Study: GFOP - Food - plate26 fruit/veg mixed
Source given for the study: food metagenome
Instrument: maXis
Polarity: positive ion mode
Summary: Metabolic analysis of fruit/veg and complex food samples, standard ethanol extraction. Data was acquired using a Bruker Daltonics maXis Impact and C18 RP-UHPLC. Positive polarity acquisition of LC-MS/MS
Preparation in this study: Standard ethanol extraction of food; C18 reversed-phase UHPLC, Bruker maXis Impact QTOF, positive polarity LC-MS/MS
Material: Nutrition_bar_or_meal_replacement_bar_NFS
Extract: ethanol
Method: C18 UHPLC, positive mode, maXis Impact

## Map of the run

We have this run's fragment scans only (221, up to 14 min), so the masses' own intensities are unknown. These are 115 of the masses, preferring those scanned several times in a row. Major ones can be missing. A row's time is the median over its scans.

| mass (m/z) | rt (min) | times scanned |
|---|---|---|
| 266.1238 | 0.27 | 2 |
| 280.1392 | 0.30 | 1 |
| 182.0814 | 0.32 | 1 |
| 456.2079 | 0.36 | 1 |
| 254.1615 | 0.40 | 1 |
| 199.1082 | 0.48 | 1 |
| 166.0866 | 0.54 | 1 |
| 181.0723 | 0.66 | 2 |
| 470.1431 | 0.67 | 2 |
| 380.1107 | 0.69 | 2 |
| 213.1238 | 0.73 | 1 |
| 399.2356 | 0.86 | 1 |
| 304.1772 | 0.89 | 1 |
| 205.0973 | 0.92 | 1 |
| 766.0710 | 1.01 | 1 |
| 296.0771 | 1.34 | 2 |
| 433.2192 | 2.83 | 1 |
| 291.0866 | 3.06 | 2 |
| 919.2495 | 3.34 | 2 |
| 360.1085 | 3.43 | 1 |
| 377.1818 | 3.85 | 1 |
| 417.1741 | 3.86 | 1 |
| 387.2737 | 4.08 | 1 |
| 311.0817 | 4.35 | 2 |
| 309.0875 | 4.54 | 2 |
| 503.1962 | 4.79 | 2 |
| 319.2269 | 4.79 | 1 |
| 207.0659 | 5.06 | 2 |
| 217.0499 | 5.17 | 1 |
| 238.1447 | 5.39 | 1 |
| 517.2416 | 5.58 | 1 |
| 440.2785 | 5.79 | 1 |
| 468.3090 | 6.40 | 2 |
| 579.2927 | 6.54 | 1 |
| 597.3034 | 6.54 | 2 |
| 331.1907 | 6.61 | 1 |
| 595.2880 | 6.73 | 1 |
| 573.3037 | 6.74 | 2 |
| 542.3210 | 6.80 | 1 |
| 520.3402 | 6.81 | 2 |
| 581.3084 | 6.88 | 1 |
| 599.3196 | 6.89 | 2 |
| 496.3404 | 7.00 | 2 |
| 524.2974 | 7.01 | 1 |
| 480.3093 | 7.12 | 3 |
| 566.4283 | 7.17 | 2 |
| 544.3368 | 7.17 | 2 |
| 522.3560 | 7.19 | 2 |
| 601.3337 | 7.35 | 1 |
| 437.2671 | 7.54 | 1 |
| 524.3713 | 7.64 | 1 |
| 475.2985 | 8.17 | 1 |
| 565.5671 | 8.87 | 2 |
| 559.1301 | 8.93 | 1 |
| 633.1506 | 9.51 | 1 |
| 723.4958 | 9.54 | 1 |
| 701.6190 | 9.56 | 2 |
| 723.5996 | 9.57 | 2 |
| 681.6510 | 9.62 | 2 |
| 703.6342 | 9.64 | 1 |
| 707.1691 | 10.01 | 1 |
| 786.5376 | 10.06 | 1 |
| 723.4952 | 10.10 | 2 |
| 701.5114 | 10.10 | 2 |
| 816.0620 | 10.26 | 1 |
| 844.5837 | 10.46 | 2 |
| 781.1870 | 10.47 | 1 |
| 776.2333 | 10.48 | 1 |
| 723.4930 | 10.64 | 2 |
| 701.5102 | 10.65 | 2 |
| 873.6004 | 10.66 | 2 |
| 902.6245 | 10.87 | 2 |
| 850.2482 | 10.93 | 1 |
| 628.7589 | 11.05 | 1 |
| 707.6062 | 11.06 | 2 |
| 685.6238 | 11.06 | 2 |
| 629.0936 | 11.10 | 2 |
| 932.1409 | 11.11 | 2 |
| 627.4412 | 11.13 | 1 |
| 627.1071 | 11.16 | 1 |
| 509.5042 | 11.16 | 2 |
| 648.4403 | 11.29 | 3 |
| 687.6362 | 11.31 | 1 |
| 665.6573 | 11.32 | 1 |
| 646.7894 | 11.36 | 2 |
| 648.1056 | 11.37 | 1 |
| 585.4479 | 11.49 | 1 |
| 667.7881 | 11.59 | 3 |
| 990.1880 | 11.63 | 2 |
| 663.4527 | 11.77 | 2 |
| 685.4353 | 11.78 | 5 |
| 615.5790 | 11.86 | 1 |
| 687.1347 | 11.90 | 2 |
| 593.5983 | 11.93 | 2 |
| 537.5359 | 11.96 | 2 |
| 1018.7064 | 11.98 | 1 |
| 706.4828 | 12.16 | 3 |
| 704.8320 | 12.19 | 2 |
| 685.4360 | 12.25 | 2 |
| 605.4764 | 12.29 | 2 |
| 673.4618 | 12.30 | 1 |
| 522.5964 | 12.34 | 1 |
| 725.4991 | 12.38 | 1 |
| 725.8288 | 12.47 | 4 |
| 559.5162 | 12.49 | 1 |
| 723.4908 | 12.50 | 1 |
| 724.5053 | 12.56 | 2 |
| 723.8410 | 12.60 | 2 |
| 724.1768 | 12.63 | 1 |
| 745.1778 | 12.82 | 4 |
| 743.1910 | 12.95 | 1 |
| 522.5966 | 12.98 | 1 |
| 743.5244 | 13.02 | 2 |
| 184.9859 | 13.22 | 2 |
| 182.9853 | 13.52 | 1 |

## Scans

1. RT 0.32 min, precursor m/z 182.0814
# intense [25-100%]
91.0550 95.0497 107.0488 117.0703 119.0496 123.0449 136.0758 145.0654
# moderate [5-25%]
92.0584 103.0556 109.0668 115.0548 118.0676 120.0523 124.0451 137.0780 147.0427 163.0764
C9H11NO3, [M+H]+: Tyrosine or an isomer (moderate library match). NC(Cc1ccc(O)cc1)C(=O)O. Belongs to Organic acids and derivatives / Carboxylic acids and derivatives.
Assigned peaks: 91.0550 C7H7+ (loss of C2H5NO3); 95.0497 C6H7O+ (loss of C3H5NO2); 107.0488 C7H7O+ (loss of C2H5NO2); 119.0496 C8H7O+ (loss of CH5NO2); 123.0449 C7H7O2+ (loss of C2H5NO); 136.0758 C8H10NO+ (loss of CH2O2)

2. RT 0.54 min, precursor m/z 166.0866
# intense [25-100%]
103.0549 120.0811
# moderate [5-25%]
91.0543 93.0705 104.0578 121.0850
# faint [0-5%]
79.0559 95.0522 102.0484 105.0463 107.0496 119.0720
[M+H]+, C9H11NO2, NC(Cc1ccccc1)C(=O)O, Phenylalanine [level 2] A positional isomer or stereoisomer could give the same spectrum. Belongs to Organic acids and derivatives > Carboxylic acids and derivatives.
Assigned peaks: 91.0543 C7H7+ benzyl/tropylium; 93.0705 C7H9+ (*Cc1ccccc1); 103.0549 C8H7+ (loss of CH5NO2); 107.0496 C7H7O+ (loss of C2H5NO); 120.0811 C8H10N+ phenylalanine immonium

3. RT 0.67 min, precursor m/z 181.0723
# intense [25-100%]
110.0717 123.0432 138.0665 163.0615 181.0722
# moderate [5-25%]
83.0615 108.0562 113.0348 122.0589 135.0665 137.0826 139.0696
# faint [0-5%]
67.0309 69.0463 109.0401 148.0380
Neutral formula C7H8N4O2 ([M+H]+); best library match Theobromine, SMILES Cn1cnc2c1c(=O)[nH]c(=O)n2C. Class: Organoheterocyclic compounds > Imidazopyrimidines.
Assigned peaks: 83.0615 C4H7N2+ (loss of C3H2N2O2); 108.0562 C5H6N3+ (loss of C2H3NO2); 109.0401 C5H5N2O+ (loss of C2H4N2O); 110.0717 C5H8N3+ (loss of C2HNO2); 113.0348 C4H5N2O2+ (loss of C3H4N2); 122.0589 C5H6N4+•; 123.0432 C5H5N3O+•; 135.0665 C6H7N4+ (loss of CH2O2); 137.0826 C6H9N4+ (loss of CO2); 138.0665 C6H8N3O+ (loss of HNCO); 163.0615 C7H7N4O+ (loss of H2O); 181.0722 C7H9N4O2+ (precursor)

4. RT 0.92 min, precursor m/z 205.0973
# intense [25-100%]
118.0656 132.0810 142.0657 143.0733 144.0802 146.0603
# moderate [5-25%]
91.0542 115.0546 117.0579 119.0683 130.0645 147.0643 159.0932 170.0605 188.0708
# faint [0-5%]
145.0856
Level 2: Tryptophan | C11H12N2O2 | [M+H]+ | NC(Cc1c[nH]c2ccccc12)C(=O)O Isomers are not excluded. Compound class: Organoheterocyclic compounds > Indoles and derivatives.
Assigned peaks: 91.0542 C7H7+; 115.0546 C9H7+ (loss of C2H6N2O2); 117.0579 C8H7N+•; 118.0656 C8H8N+ (*c1c[nH]c2ccccc12); 130.0645 C9H8N+ indolylmethyl (quinolinium); 132.0810 C9H10N+ (*Cc1c[nH]c2ccccc12); 142.0657 C10H8N+ (loss of CH5NO2); 143.0733 C10H9N+•; 144.0802 C10H10N+ (loss of CH3NO2); 146.0603 C9H8NO+ (loss of C2H5NO); 170.0605 C11H8NO+ (loss of H2O + NH3); 188.0708 C11H10NO2+ (loss of NH3)

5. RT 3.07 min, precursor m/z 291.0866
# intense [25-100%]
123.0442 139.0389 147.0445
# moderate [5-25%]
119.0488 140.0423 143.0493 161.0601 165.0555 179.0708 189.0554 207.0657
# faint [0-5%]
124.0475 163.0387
Putatively epicatechin (C15H14O6, [M+H]+): Oc1cc(O)c2c(c1)OC(c1ccc(O)c(O)c1)C(O)C2 The isomer 3`,4,4`,5,7-Pentahydroxyflavan (Oc1cc(O)c2c(c1)OC(c1ccc(O)c(O)c1)CC2O) fits about as well. Compound class: Phenylpropanoids and polyketides / Flavonoids.
Assigned peaks: 119.0488 C8H7O+; 123.0442 C7H7O2+; 139.0389 C7H7O3+; 143.0493 C10H7O+; 147.0445 C9H7O2+; 161.0601 C10H9O2+; 163.0387 C9H7O3+; 165.0555 C9H9O3+; 179.0708 C10H11O3+; 189.0554 C11H9O3+; 207.0657 C11H11O4+ (loss of C4H4O2)

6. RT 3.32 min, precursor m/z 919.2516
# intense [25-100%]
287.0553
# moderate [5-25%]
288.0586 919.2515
Tentatively COc1cc(C=CC(=O)OCC2OC(Oc3cc4c(OC5OC(CO)C(O)C(O)C5O)cc(O)cc4[o+]c3-c3ccc(O)c(O)c3)C(OC3OCC(O)C(O)C3O)C(O)C2O)ccc1O or a related isomer (C42H47O23, [M]+). (p = 0.52). Likely class: Flavonoids.
Structure candidates for C42H47O23 [M]+, most likely first: COc1cc(C=CC(=O)OCC2OC(Oc3cc4c(OC5OC(CO)C(O)C(O)C5O)cc(O)cc4[o+]c3-c3ccc(O)c(O)c3)C(OC3OCC(O)C(O)C3O)C(O)C2O)ccc1O 14%; COc1cc(C=CC(=O)OCC2OC(OCC3OC(Oc4cc5c(O)cc(O)cc5[o+]c4-c4ccc(O)c(O)c4)C(OCC4OC(O)C(O)C4O)C(O)C3O)C(O)C(O)C2O)ccc1O 8%; Cyanidin 3-xylosyl(feruloylglucosyl)galactoside, COc1cc(C=CC(=O)OCC2OC(OCC3OC(Oc4cc5c(O)cc(O)cc5[o+]c4-c4ccc(O)c(O)c4)C(OC4OCC(O)C(O)C4O)C(O)C3O)C(O)C(O)C2O)ccc1O 7%; none of these 71%
Assigned peaks: 287.0553 C15H11O6+; 919.2515 C42H47O23+ (precursor)

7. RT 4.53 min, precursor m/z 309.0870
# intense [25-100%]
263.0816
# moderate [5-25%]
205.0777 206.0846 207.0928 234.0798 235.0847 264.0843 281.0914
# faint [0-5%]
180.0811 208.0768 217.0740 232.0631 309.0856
Likely Flazin, O=C(O)c1cc2c([nH]c3ccccc32)c(-c2ccc(CO)o2)n1 (C17H12N2O4, [M+H]+). (p = 0.81). Likely class: Harmala alkaloids.
Structure candidates for C17H12N2O4 [M+H]+, most likely first: Flazin, O=C(O)c1cc2c([nH]c3ccccc32)c(-c2ccc(CO)o2)n1 81%; none of these 19%
Assigned peaks: 180.0811 C13H10N+; 206.0846 C14H10N2+•; 207.0928 C14H11N2+; 263.0816 C16H11N2O2+ (loss of CH2O2); 309.0856 C17H13N2O4+ (precursor)

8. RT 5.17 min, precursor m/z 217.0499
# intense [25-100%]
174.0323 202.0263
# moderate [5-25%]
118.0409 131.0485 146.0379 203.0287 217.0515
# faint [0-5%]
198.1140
Likely Bergapten, COc1c2ccoc2cc2oc(=O)ccc12 or a close isomer (C12H8O4, [M+H]+). (p = 0.75). Likely class: Coumarins and derivatives.
Structure candidates for C12H8O4 [M+H]+, most likely first: Bergapten, COc1c2ccoc2cc2oc(=O)ccc12 29%; methoxsalen, COc1c2occc2cc2ccc(=O)oc12 6%; 4-methoxyfuro[2,3-f]chromen-7-one, COc1cc2oc(=O)ccc2c2occc12 6%; none of these 59%
Assigned peaks: 118.0409 C8H6O+•; 131.0485 C9H7O+ (loss of C3H2O3); 174.0323 C10H6O3+•; 202.0263 C11H6O4+•; 217.0515 C12H9O4+ (precursor)

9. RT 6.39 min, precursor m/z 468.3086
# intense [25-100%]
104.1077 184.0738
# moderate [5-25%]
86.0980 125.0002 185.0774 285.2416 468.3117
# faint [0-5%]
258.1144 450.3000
Fragments are those of a lysophosphatidylcholine. Mass fits LPC 14:0, C22H46NO7P, as [M+H]+. Branching and the place of the chain on the backbone are not determined.
Assigned peaks: 104.1077 C5H14NO+; 125.0002 C2H6O4P+; 184.0738 C5H15NO4P+; 468.3117 C22H47NO7P+ (precursor)

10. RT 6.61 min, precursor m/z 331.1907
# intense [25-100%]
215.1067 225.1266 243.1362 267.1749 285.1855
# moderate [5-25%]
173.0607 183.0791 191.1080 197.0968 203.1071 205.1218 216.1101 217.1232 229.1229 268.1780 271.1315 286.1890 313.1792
Neutral formula C20H26O4 ([M+H]+); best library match carnosol, SMILES CC(C)c1cc2c(c(O)c1O)C13CCCC(C)(C)C1CC2OC3=O. (Prenol lipids).
Assigned peaks: 173.0607 C11H9O2+; 191.1080 C12H15O2+; 197.0968 C14H13O+; 203.1071 C13H15O2+; 205.1218 C13H17O2+; 215.1067 C14H15O2+; 217.1232 C14H17O2+; 229.1229 C15H17O2+; 267.1749 C19H23O+ (loss of CH2O2 + H2O); 285.1855 C19H25O2+ (loss of CH2O2); 313.1792 C20H25O3+ (loss of H2O)

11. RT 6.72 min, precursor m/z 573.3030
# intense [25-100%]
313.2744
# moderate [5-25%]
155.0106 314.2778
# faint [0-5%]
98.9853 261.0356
Likely the lipid LPI 16:0 (C25H49O12P, [M+H]+). (p = 0.90).
Assigned peaks: 98.9853 H4O4P+; 155.0106 C3H8O5P+; 313.2744 C19H37O3+

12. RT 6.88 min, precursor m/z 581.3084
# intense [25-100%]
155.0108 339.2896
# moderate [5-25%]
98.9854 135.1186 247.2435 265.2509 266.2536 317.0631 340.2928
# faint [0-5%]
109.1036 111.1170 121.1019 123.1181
Tentatively the lipid LPI 18:1 (C27H51O12P, [M+H-H2O]+). (p = 0.53).
Assigned peaks: 155.0108 C3H8O5P+; 247.2435 C18H31+; 317.0631 C9H18O10P+; 339.2896 C21H39O3+

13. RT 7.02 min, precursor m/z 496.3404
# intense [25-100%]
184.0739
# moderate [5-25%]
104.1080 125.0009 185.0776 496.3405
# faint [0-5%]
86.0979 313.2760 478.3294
Fragments are those of a lysophosphatidylcholine. Mass fits LPC 16:0, C24H50NO7P, as [M+H]+. The spectrum gives chain length, not branching or attachment site.
Assigned peaks: 104.1080 C5H14NO+; 125.0009 C2H6O4P+; 184.0739 C5H15NO4P+; 496.3405 C24H51NO7P+ (precursor)

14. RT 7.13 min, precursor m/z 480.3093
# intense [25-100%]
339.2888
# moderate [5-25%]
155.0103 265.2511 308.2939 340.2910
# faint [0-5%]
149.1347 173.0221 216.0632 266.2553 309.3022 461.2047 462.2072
LPE 18:1, C23H46NO7P, [M+H]+; lysophosphatidylethanolamine by its class-specific fragments.
Assigned peaks: 155.0103 C3H8O5P+; 339.2888 C21H39O3+

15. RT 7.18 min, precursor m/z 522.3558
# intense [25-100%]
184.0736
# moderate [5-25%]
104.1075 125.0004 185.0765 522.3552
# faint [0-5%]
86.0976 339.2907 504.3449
Level 3: LPC 18:1 | C26H52NO7P | [M+H]+.
Assigned peaks: 104.1075 C5H14NO+; 125.0004 C2H6O4P+; 184.0736 C5H15NO4P+; 504.3449 C26H51NO6P+ (loss of H2O); 522.3552 C26H53NO7P+ (precursor)

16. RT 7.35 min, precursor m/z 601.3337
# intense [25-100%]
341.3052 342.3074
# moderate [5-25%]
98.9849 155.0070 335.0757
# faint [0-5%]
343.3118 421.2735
Likely the lipid LPI 18:0 (C27H53O12P, [M+H]+). (p = 0.78).
Assigned peaks: 98.9849 H4O4P+; 335.0757 C9H20O11P+; 341.3052 C21H41O3+

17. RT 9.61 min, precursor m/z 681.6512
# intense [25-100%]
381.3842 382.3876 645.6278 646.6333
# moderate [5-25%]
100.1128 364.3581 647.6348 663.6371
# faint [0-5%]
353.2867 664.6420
Tentatively CCCCCCC(O)CCCCCCCCCCC(=O)NCCCCCCNC(=O)CCCCCCCCCCC(O)CCCCCC or a related isomer (C42H84N2O4, [M+H]+). (p = 0.51). Likely class: Fatty Acyls.
Assigned peaks: 100.1128 C6H14N+; 364.3581 C24H46NO+; 381.3842 C24H49N2O+; 645.6278 C42H81N2O2+ (loss of 2 H2O)

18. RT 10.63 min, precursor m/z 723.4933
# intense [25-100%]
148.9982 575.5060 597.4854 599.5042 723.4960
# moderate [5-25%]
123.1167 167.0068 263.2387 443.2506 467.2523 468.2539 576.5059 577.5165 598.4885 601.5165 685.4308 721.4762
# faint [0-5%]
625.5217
Tentatively CCCCCC=CCC=CCCCCCCCC(=O)OCC(COP(=O)(O)OCC)OC(=O)CCCCCCCCCCCCCCC or a related isomer (C39H73O8P, [M+Na]+). (p = 0.53). Likely class: Glycerophospholipids.
Assigned peaks: 123.1167 C9H15+; 148.9982 C2H7NaO4P+; 467.2523 C23H41NaO6P+; 575.5060 C37H67O4+; 577.5165 C35H70NaO4+; 599.5042 C37H68NaO4+; 601.5165 C37H70NaO4+; 723.4960 C39H73NaO8P+ (precursor)

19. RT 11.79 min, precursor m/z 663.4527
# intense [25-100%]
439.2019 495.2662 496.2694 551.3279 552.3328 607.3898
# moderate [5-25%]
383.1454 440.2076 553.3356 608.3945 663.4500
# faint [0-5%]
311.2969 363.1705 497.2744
Level 2: Tris(2,4-di-tert-butylphenyl)phosphate | C42H63O4P | [M+H]+ | c1cc(OP(=O)(Oc2ccc(C(C)(C)C)cc2C(C)(C)C)Oc2ccc(C(C)(C)C)cc2C(C)(C)C)c(C(C)(C)C)cc1C(C)(C)C. Belongs to Organic phosphoric acids and derivatives.
Assigned peaks: 495.2662 C30H40O4P+; 551.3279 C34H48O4P+; 607.3898 C38H56O4P+ (loss of C4H8); 663.4500 C42H64O4P+ (precursor)

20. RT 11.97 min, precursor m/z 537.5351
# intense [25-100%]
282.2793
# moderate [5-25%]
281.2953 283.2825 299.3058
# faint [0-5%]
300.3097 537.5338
Tentatively N-[2-(hexadecanoylamino)ethyl]hexadecanamide, CCCCCCCCCCCCCCCC(=O)NCCNC(=O)CCCCCCCCCCCCCCC or a related isomer (C34H68N2O2, [M+H]+). (p = 0.68). Likely class: Fatty Acyls.
Assigned peaks: 281.2953 C18H37N2+; 282.2793 C18H36NO+; 299.3058 C18H39N2O+; 537.5338 C34H69N2O2+ (precursor)

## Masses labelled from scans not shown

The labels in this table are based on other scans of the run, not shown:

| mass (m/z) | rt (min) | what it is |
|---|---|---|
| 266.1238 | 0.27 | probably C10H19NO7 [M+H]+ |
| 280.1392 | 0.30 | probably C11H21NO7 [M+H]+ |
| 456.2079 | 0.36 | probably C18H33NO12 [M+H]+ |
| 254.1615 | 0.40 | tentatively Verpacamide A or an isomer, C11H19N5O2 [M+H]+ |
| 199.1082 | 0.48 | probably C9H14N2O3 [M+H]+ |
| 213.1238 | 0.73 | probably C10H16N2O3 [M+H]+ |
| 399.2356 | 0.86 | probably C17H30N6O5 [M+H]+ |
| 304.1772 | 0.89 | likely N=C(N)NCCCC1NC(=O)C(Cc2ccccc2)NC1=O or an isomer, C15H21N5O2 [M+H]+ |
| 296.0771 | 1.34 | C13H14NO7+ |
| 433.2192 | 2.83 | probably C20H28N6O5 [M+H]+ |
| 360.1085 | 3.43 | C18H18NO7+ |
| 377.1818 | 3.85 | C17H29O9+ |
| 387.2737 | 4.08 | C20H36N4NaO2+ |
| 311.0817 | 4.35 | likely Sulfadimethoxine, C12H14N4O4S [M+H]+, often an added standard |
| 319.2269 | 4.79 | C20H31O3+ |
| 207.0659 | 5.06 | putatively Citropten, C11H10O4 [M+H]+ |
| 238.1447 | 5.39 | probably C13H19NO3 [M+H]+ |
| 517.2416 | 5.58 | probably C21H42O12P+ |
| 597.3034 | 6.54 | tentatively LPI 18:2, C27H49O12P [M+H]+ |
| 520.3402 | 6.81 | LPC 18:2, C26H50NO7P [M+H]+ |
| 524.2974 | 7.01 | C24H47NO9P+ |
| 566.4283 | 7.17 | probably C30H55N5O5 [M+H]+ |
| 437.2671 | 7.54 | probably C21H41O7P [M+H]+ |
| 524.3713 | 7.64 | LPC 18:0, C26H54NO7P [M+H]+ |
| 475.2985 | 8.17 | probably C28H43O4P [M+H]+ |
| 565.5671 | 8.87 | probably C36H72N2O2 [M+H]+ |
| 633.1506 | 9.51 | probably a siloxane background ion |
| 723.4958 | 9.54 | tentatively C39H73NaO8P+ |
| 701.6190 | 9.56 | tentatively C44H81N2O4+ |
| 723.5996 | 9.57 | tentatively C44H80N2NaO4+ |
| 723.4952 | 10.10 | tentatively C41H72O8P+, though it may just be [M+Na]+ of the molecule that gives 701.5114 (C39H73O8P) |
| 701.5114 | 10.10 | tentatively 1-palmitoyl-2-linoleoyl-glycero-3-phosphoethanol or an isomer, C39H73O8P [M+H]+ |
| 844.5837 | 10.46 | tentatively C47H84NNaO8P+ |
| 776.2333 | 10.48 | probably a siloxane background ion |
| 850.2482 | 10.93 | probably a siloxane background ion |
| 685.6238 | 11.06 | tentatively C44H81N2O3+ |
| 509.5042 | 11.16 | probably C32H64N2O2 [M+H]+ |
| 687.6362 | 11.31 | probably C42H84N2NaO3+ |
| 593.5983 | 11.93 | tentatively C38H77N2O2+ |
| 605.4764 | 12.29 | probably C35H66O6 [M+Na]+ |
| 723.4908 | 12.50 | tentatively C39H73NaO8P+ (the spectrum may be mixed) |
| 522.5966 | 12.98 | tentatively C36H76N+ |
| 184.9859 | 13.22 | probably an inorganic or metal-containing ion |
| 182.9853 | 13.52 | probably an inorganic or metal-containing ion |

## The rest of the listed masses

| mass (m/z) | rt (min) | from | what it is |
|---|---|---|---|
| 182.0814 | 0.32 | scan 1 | tentatively Tyrosine or an isomer, C9H11NO3 [M+H]+ |
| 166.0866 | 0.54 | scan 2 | putatively Phenylalanine, C9H11NO2 [M+H]+ |
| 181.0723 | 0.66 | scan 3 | putatively Theobromine, C7H8N4O2 [M+H]+ |
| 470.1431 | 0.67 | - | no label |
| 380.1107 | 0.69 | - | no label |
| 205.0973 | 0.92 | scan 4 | putatively Tryptophan, C11H12N2O2 [M+H]+ |
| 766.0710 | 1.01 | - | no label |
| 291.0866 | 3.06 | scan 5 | putatively epicatechin or an isomer, C15H14O6 [M+H]+ |
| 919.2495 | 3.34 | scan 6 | tentatively COc1cc(C=CC(=O)OCC2OC(Oc3cc4c(OC5OC(CO)C(O)C(O)C5O)cc(O)cc4[o+]c3-c3ccc(O)c(O)c3)C(OC3OCC(O)C(O)C3O)C(O)C2O)ccc1O or an isomer, C42H47O23 [M]+ |
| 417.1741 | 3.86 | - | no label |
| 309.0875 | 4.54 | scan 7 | likely Flazin, C17H12N2O4 [M+H]+ |
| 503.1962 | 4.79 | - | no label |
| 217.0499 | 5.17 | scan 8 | likely Bergapten or an isomer, C12H8O4 [M+H]+ |
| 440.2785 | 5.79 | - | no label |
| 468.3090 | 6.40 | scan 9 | LPC 14:0, C22H46NO7P [M+H]+ |
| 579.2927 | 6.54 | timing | probably [M+H-H2O]+ of the molecule that gives 597.3034 (tentatively LPI 18:2) |
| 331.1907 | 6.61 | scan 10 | putatively carnosol, C20H26O4 [M+H]+ |
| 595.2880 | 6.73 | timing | probably [M+Na]+ of the molecule that gives 573.3037 (likely LPI 16:0) |
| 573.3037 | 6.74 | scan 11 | likely LPI 16:0, C25H49O12P [M+H]+ |
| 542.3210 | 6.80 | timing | probably [M+Na]+ of the molecule that gives 520.3402 (LPC 18:2) |
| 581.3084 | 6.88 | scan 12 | tentatively LPI 18:1, C27H51O12P [M+H-H2O]+ |
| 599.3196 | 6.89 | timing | probably [M+H]+ of the molecule that gives 581.3084 (tentatively LPI 18:1) |
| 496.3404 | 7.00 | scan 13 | LPC 16:0, C24H50NO7P [M+H]+ |
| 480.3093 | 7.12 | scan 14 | LPE 18:1, C23H46NO7P [M+H]+ |
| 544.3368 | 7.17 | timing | probably [M+Na]+ of the molecule that gives 522.3560 (LPC 18:1) |
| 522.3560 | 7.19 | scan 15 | LPC 18:1, C26H52NO7P [M+H]+ |
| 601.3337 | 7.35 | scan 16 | likely LPI 18:0, C27H53O12P [M+H]+ |
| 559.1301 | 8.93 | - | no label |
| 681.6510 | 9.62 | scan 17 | tentatively CCCCCCC(O)CCCCCCCCCCC(=O)NCCCCCCNC(=O)CCCCCCCCCCC(O)CCCCCC or an isomer, C42H84N2O4 [M+H]+, usually a lab contaminant |
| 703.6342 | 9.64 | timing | probably [M+Na]+ of the molecule that gives 681.6510 (C42H84N2O4), usually a lab contaminant |
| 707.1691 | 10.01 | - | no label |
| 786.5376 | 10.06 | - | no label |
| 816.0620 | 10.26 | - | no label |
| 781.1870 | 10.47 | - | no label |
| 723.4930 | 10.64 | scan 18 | tentatively CCCCCC=CCC=CCCCCCCCC(=O)OCC(COP(=O)(O)OCC)OC(=O)CCCCCCCCCCCCCCC or an isomer, C39H73O8P [M+Na]+ |
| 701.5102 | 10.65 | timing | probably [M+H]+ of the molecule that gives 723.4930 (C39H73O8P) |
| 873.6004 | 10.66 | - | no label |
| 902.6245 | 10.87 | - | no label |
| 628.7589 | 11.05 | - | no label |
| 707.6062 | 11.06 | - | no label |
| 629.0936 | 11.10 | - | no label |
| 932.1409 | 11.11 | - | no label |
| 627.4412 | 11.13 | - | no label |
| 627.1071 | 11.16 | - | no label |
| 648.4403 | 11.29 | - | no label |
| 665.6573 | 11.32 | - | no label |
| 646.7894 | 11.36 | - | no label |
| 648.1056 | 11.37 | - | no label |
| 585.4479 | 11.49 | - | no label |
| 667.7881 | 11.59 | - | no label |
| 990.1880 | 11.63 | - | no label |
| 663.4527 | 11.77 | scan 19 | putatively Tris(2,4-di-tert-butylphenyl)phosphate, C42H63O4P [M+H]+, usually a lab contaminant |
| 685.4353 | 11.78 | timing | probably [M+Na]+ of the molecule that gives 663.4527 (putatively Tris(2,4-di-tert-butylphenyl)phosphate), usually a lab contaminant |
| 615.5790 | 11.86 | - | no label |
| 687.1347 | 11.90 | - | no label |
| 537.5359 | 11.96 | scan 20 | tentatively N-[2-(hexadecanoylamino)ethyl]hexadecanamide or an isomer, C34H68N2O2 [M+H]+, usually a lab contaminant |
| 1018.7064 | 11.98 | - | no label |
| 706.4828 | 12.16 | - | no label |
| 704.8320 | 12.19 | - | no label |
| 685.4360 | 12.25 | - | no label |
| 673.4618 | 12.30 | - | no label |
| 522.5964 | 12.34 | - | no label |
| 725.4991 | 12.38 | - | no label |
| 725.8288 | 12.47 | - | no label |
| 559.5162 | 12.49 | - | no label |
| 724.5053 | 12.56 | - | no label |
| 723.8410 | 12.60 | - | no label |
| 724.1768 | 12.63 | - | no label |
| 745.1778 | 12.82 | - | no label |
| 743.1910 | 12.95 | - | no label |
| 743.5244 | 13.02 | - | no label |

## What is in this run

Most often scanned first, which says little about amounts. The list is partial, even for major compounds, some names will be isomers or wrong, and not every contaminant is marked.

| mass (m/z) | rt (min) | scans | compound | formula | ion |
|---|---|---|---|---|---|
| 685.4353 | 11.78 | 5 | putatively Tris(2,4-di-tert-butylphenyl)phosphate, usually a lab contaminant | C42H63O4P | probably [M+Na]+ |
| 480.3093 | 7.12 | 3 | LPE 18:1 | C23H46NO7P | [M+H]+ |
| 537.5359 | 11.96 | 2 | tentatively N-[2-(hexadecanoylamino)ethyl]hexadecanamide or an isomer, usually a lab contaminant | C34H68N2O2 | [M+H]+ |
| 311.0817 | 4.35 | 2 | likely Sulfadimethoxine, often an added standard | C12H14N4O4S | [M+H]+ |
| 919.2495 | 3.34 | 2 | tentatively COc1cc(C=CC(=O)OCC2OC(Oc3cc4c(OC5OC(CO)C(O)C(O)C5O)cc(O)cc4[o+]c3-c3ccc(O)c(O)c3)C(OC3OCC(O)C(O)C3O)C(O)C2O)ccc1O or an isomer | C42H47O23 | [M]+ |
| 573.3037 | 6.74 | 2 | likely LPI 16:0 | C25H49O12P | [M+H]+ |
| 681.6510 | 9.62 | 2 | tentatively CCCCCCC(O)CCCCCCCCCCC(=O)NCCCCCCNC(=O)CCCCCCCCCCC(O)CCCCCC or an isomer, usually a lab contaminant | C42H84N2O4 | [M+H]+ |
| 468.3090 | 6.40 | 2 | LPC 14:0 | C22H46NO7P | [M+H]+ |
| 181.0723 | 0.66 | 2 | putatively Theobromine | C7H8N4O2 | [M+H]+ |
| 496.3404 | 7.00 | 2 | LPC 16:0 | C24H50NO7P | [M+H]+ |
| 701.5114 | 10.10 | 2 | tentatively 1-palmitoyl-2-linoleoyl-glycero-3-phosphoethanol or an isomer | C39H73O8P | [M+H]+ |
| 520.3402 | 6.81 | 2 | LPC 18:2 | C26H50NO7P | [M+H]+ |
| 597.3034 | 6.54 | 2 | tentatively LPI 18:2 | C27H49O12P | [M+H]+ |
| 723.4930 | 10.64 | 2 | tentatively CCCCCC=CCC=CCCCCCCCC(=O)OCC(COP(=O)(O)OCC)OC(=O)CCCCCCCCCCCCCCC or an isomer | C39H73O8P | [M+Na]+ |
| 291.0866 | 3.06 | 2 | putatively epicatechin or an isomer | C15H14O6 | [M+H]+ |
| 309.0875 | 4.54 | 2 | likely Flazin | C17H12N2O4 | [M+H]+ |
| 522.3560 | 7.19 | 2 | LPC 18:1 | C26H52NO7P | [M+H]+ |
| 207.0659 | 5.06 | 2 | putatively Citropten | C11H10O4 | [M+H]+ |
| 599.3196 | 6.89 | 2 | tentatively LPI 18:1 | C27H51O12P | probably [M+H]+ |
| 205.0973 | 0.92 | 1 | putatively Tryptophan | C11H12N2O2 | [M+H]+ |
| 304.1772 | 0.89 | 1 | likely N=C(N)NCCCC1NC(=O)C(Cc2ccccc2)NC1=O or an isomer | C15H21N5O2 | [M+H]+ |
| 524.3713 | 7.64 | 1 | LPC 18:0 | C26H54NO7P | [M+H]+ |
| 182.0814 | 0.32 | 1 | tentatively Tyrosine or an isomer | C9H11NO3 | [M+H]+ |
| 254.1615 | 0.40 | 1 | tentatively Verpacamide A or an isomer | C11H19N5O2 | [M+H]+ |
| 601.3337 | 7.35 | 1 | likely LPI 18:0 | C27H53O12P | [M+H]+ |
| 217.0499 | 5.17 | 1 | likely Bergapten or an isomer | C12H8O4 | [M+H]+ |
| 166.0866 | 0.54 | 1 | putatively Phenylalanine | C9H11NO2 | [M+H]+ |
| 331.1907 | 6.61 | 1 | putatively carnosol | C20H26O4 | [M+H]+ |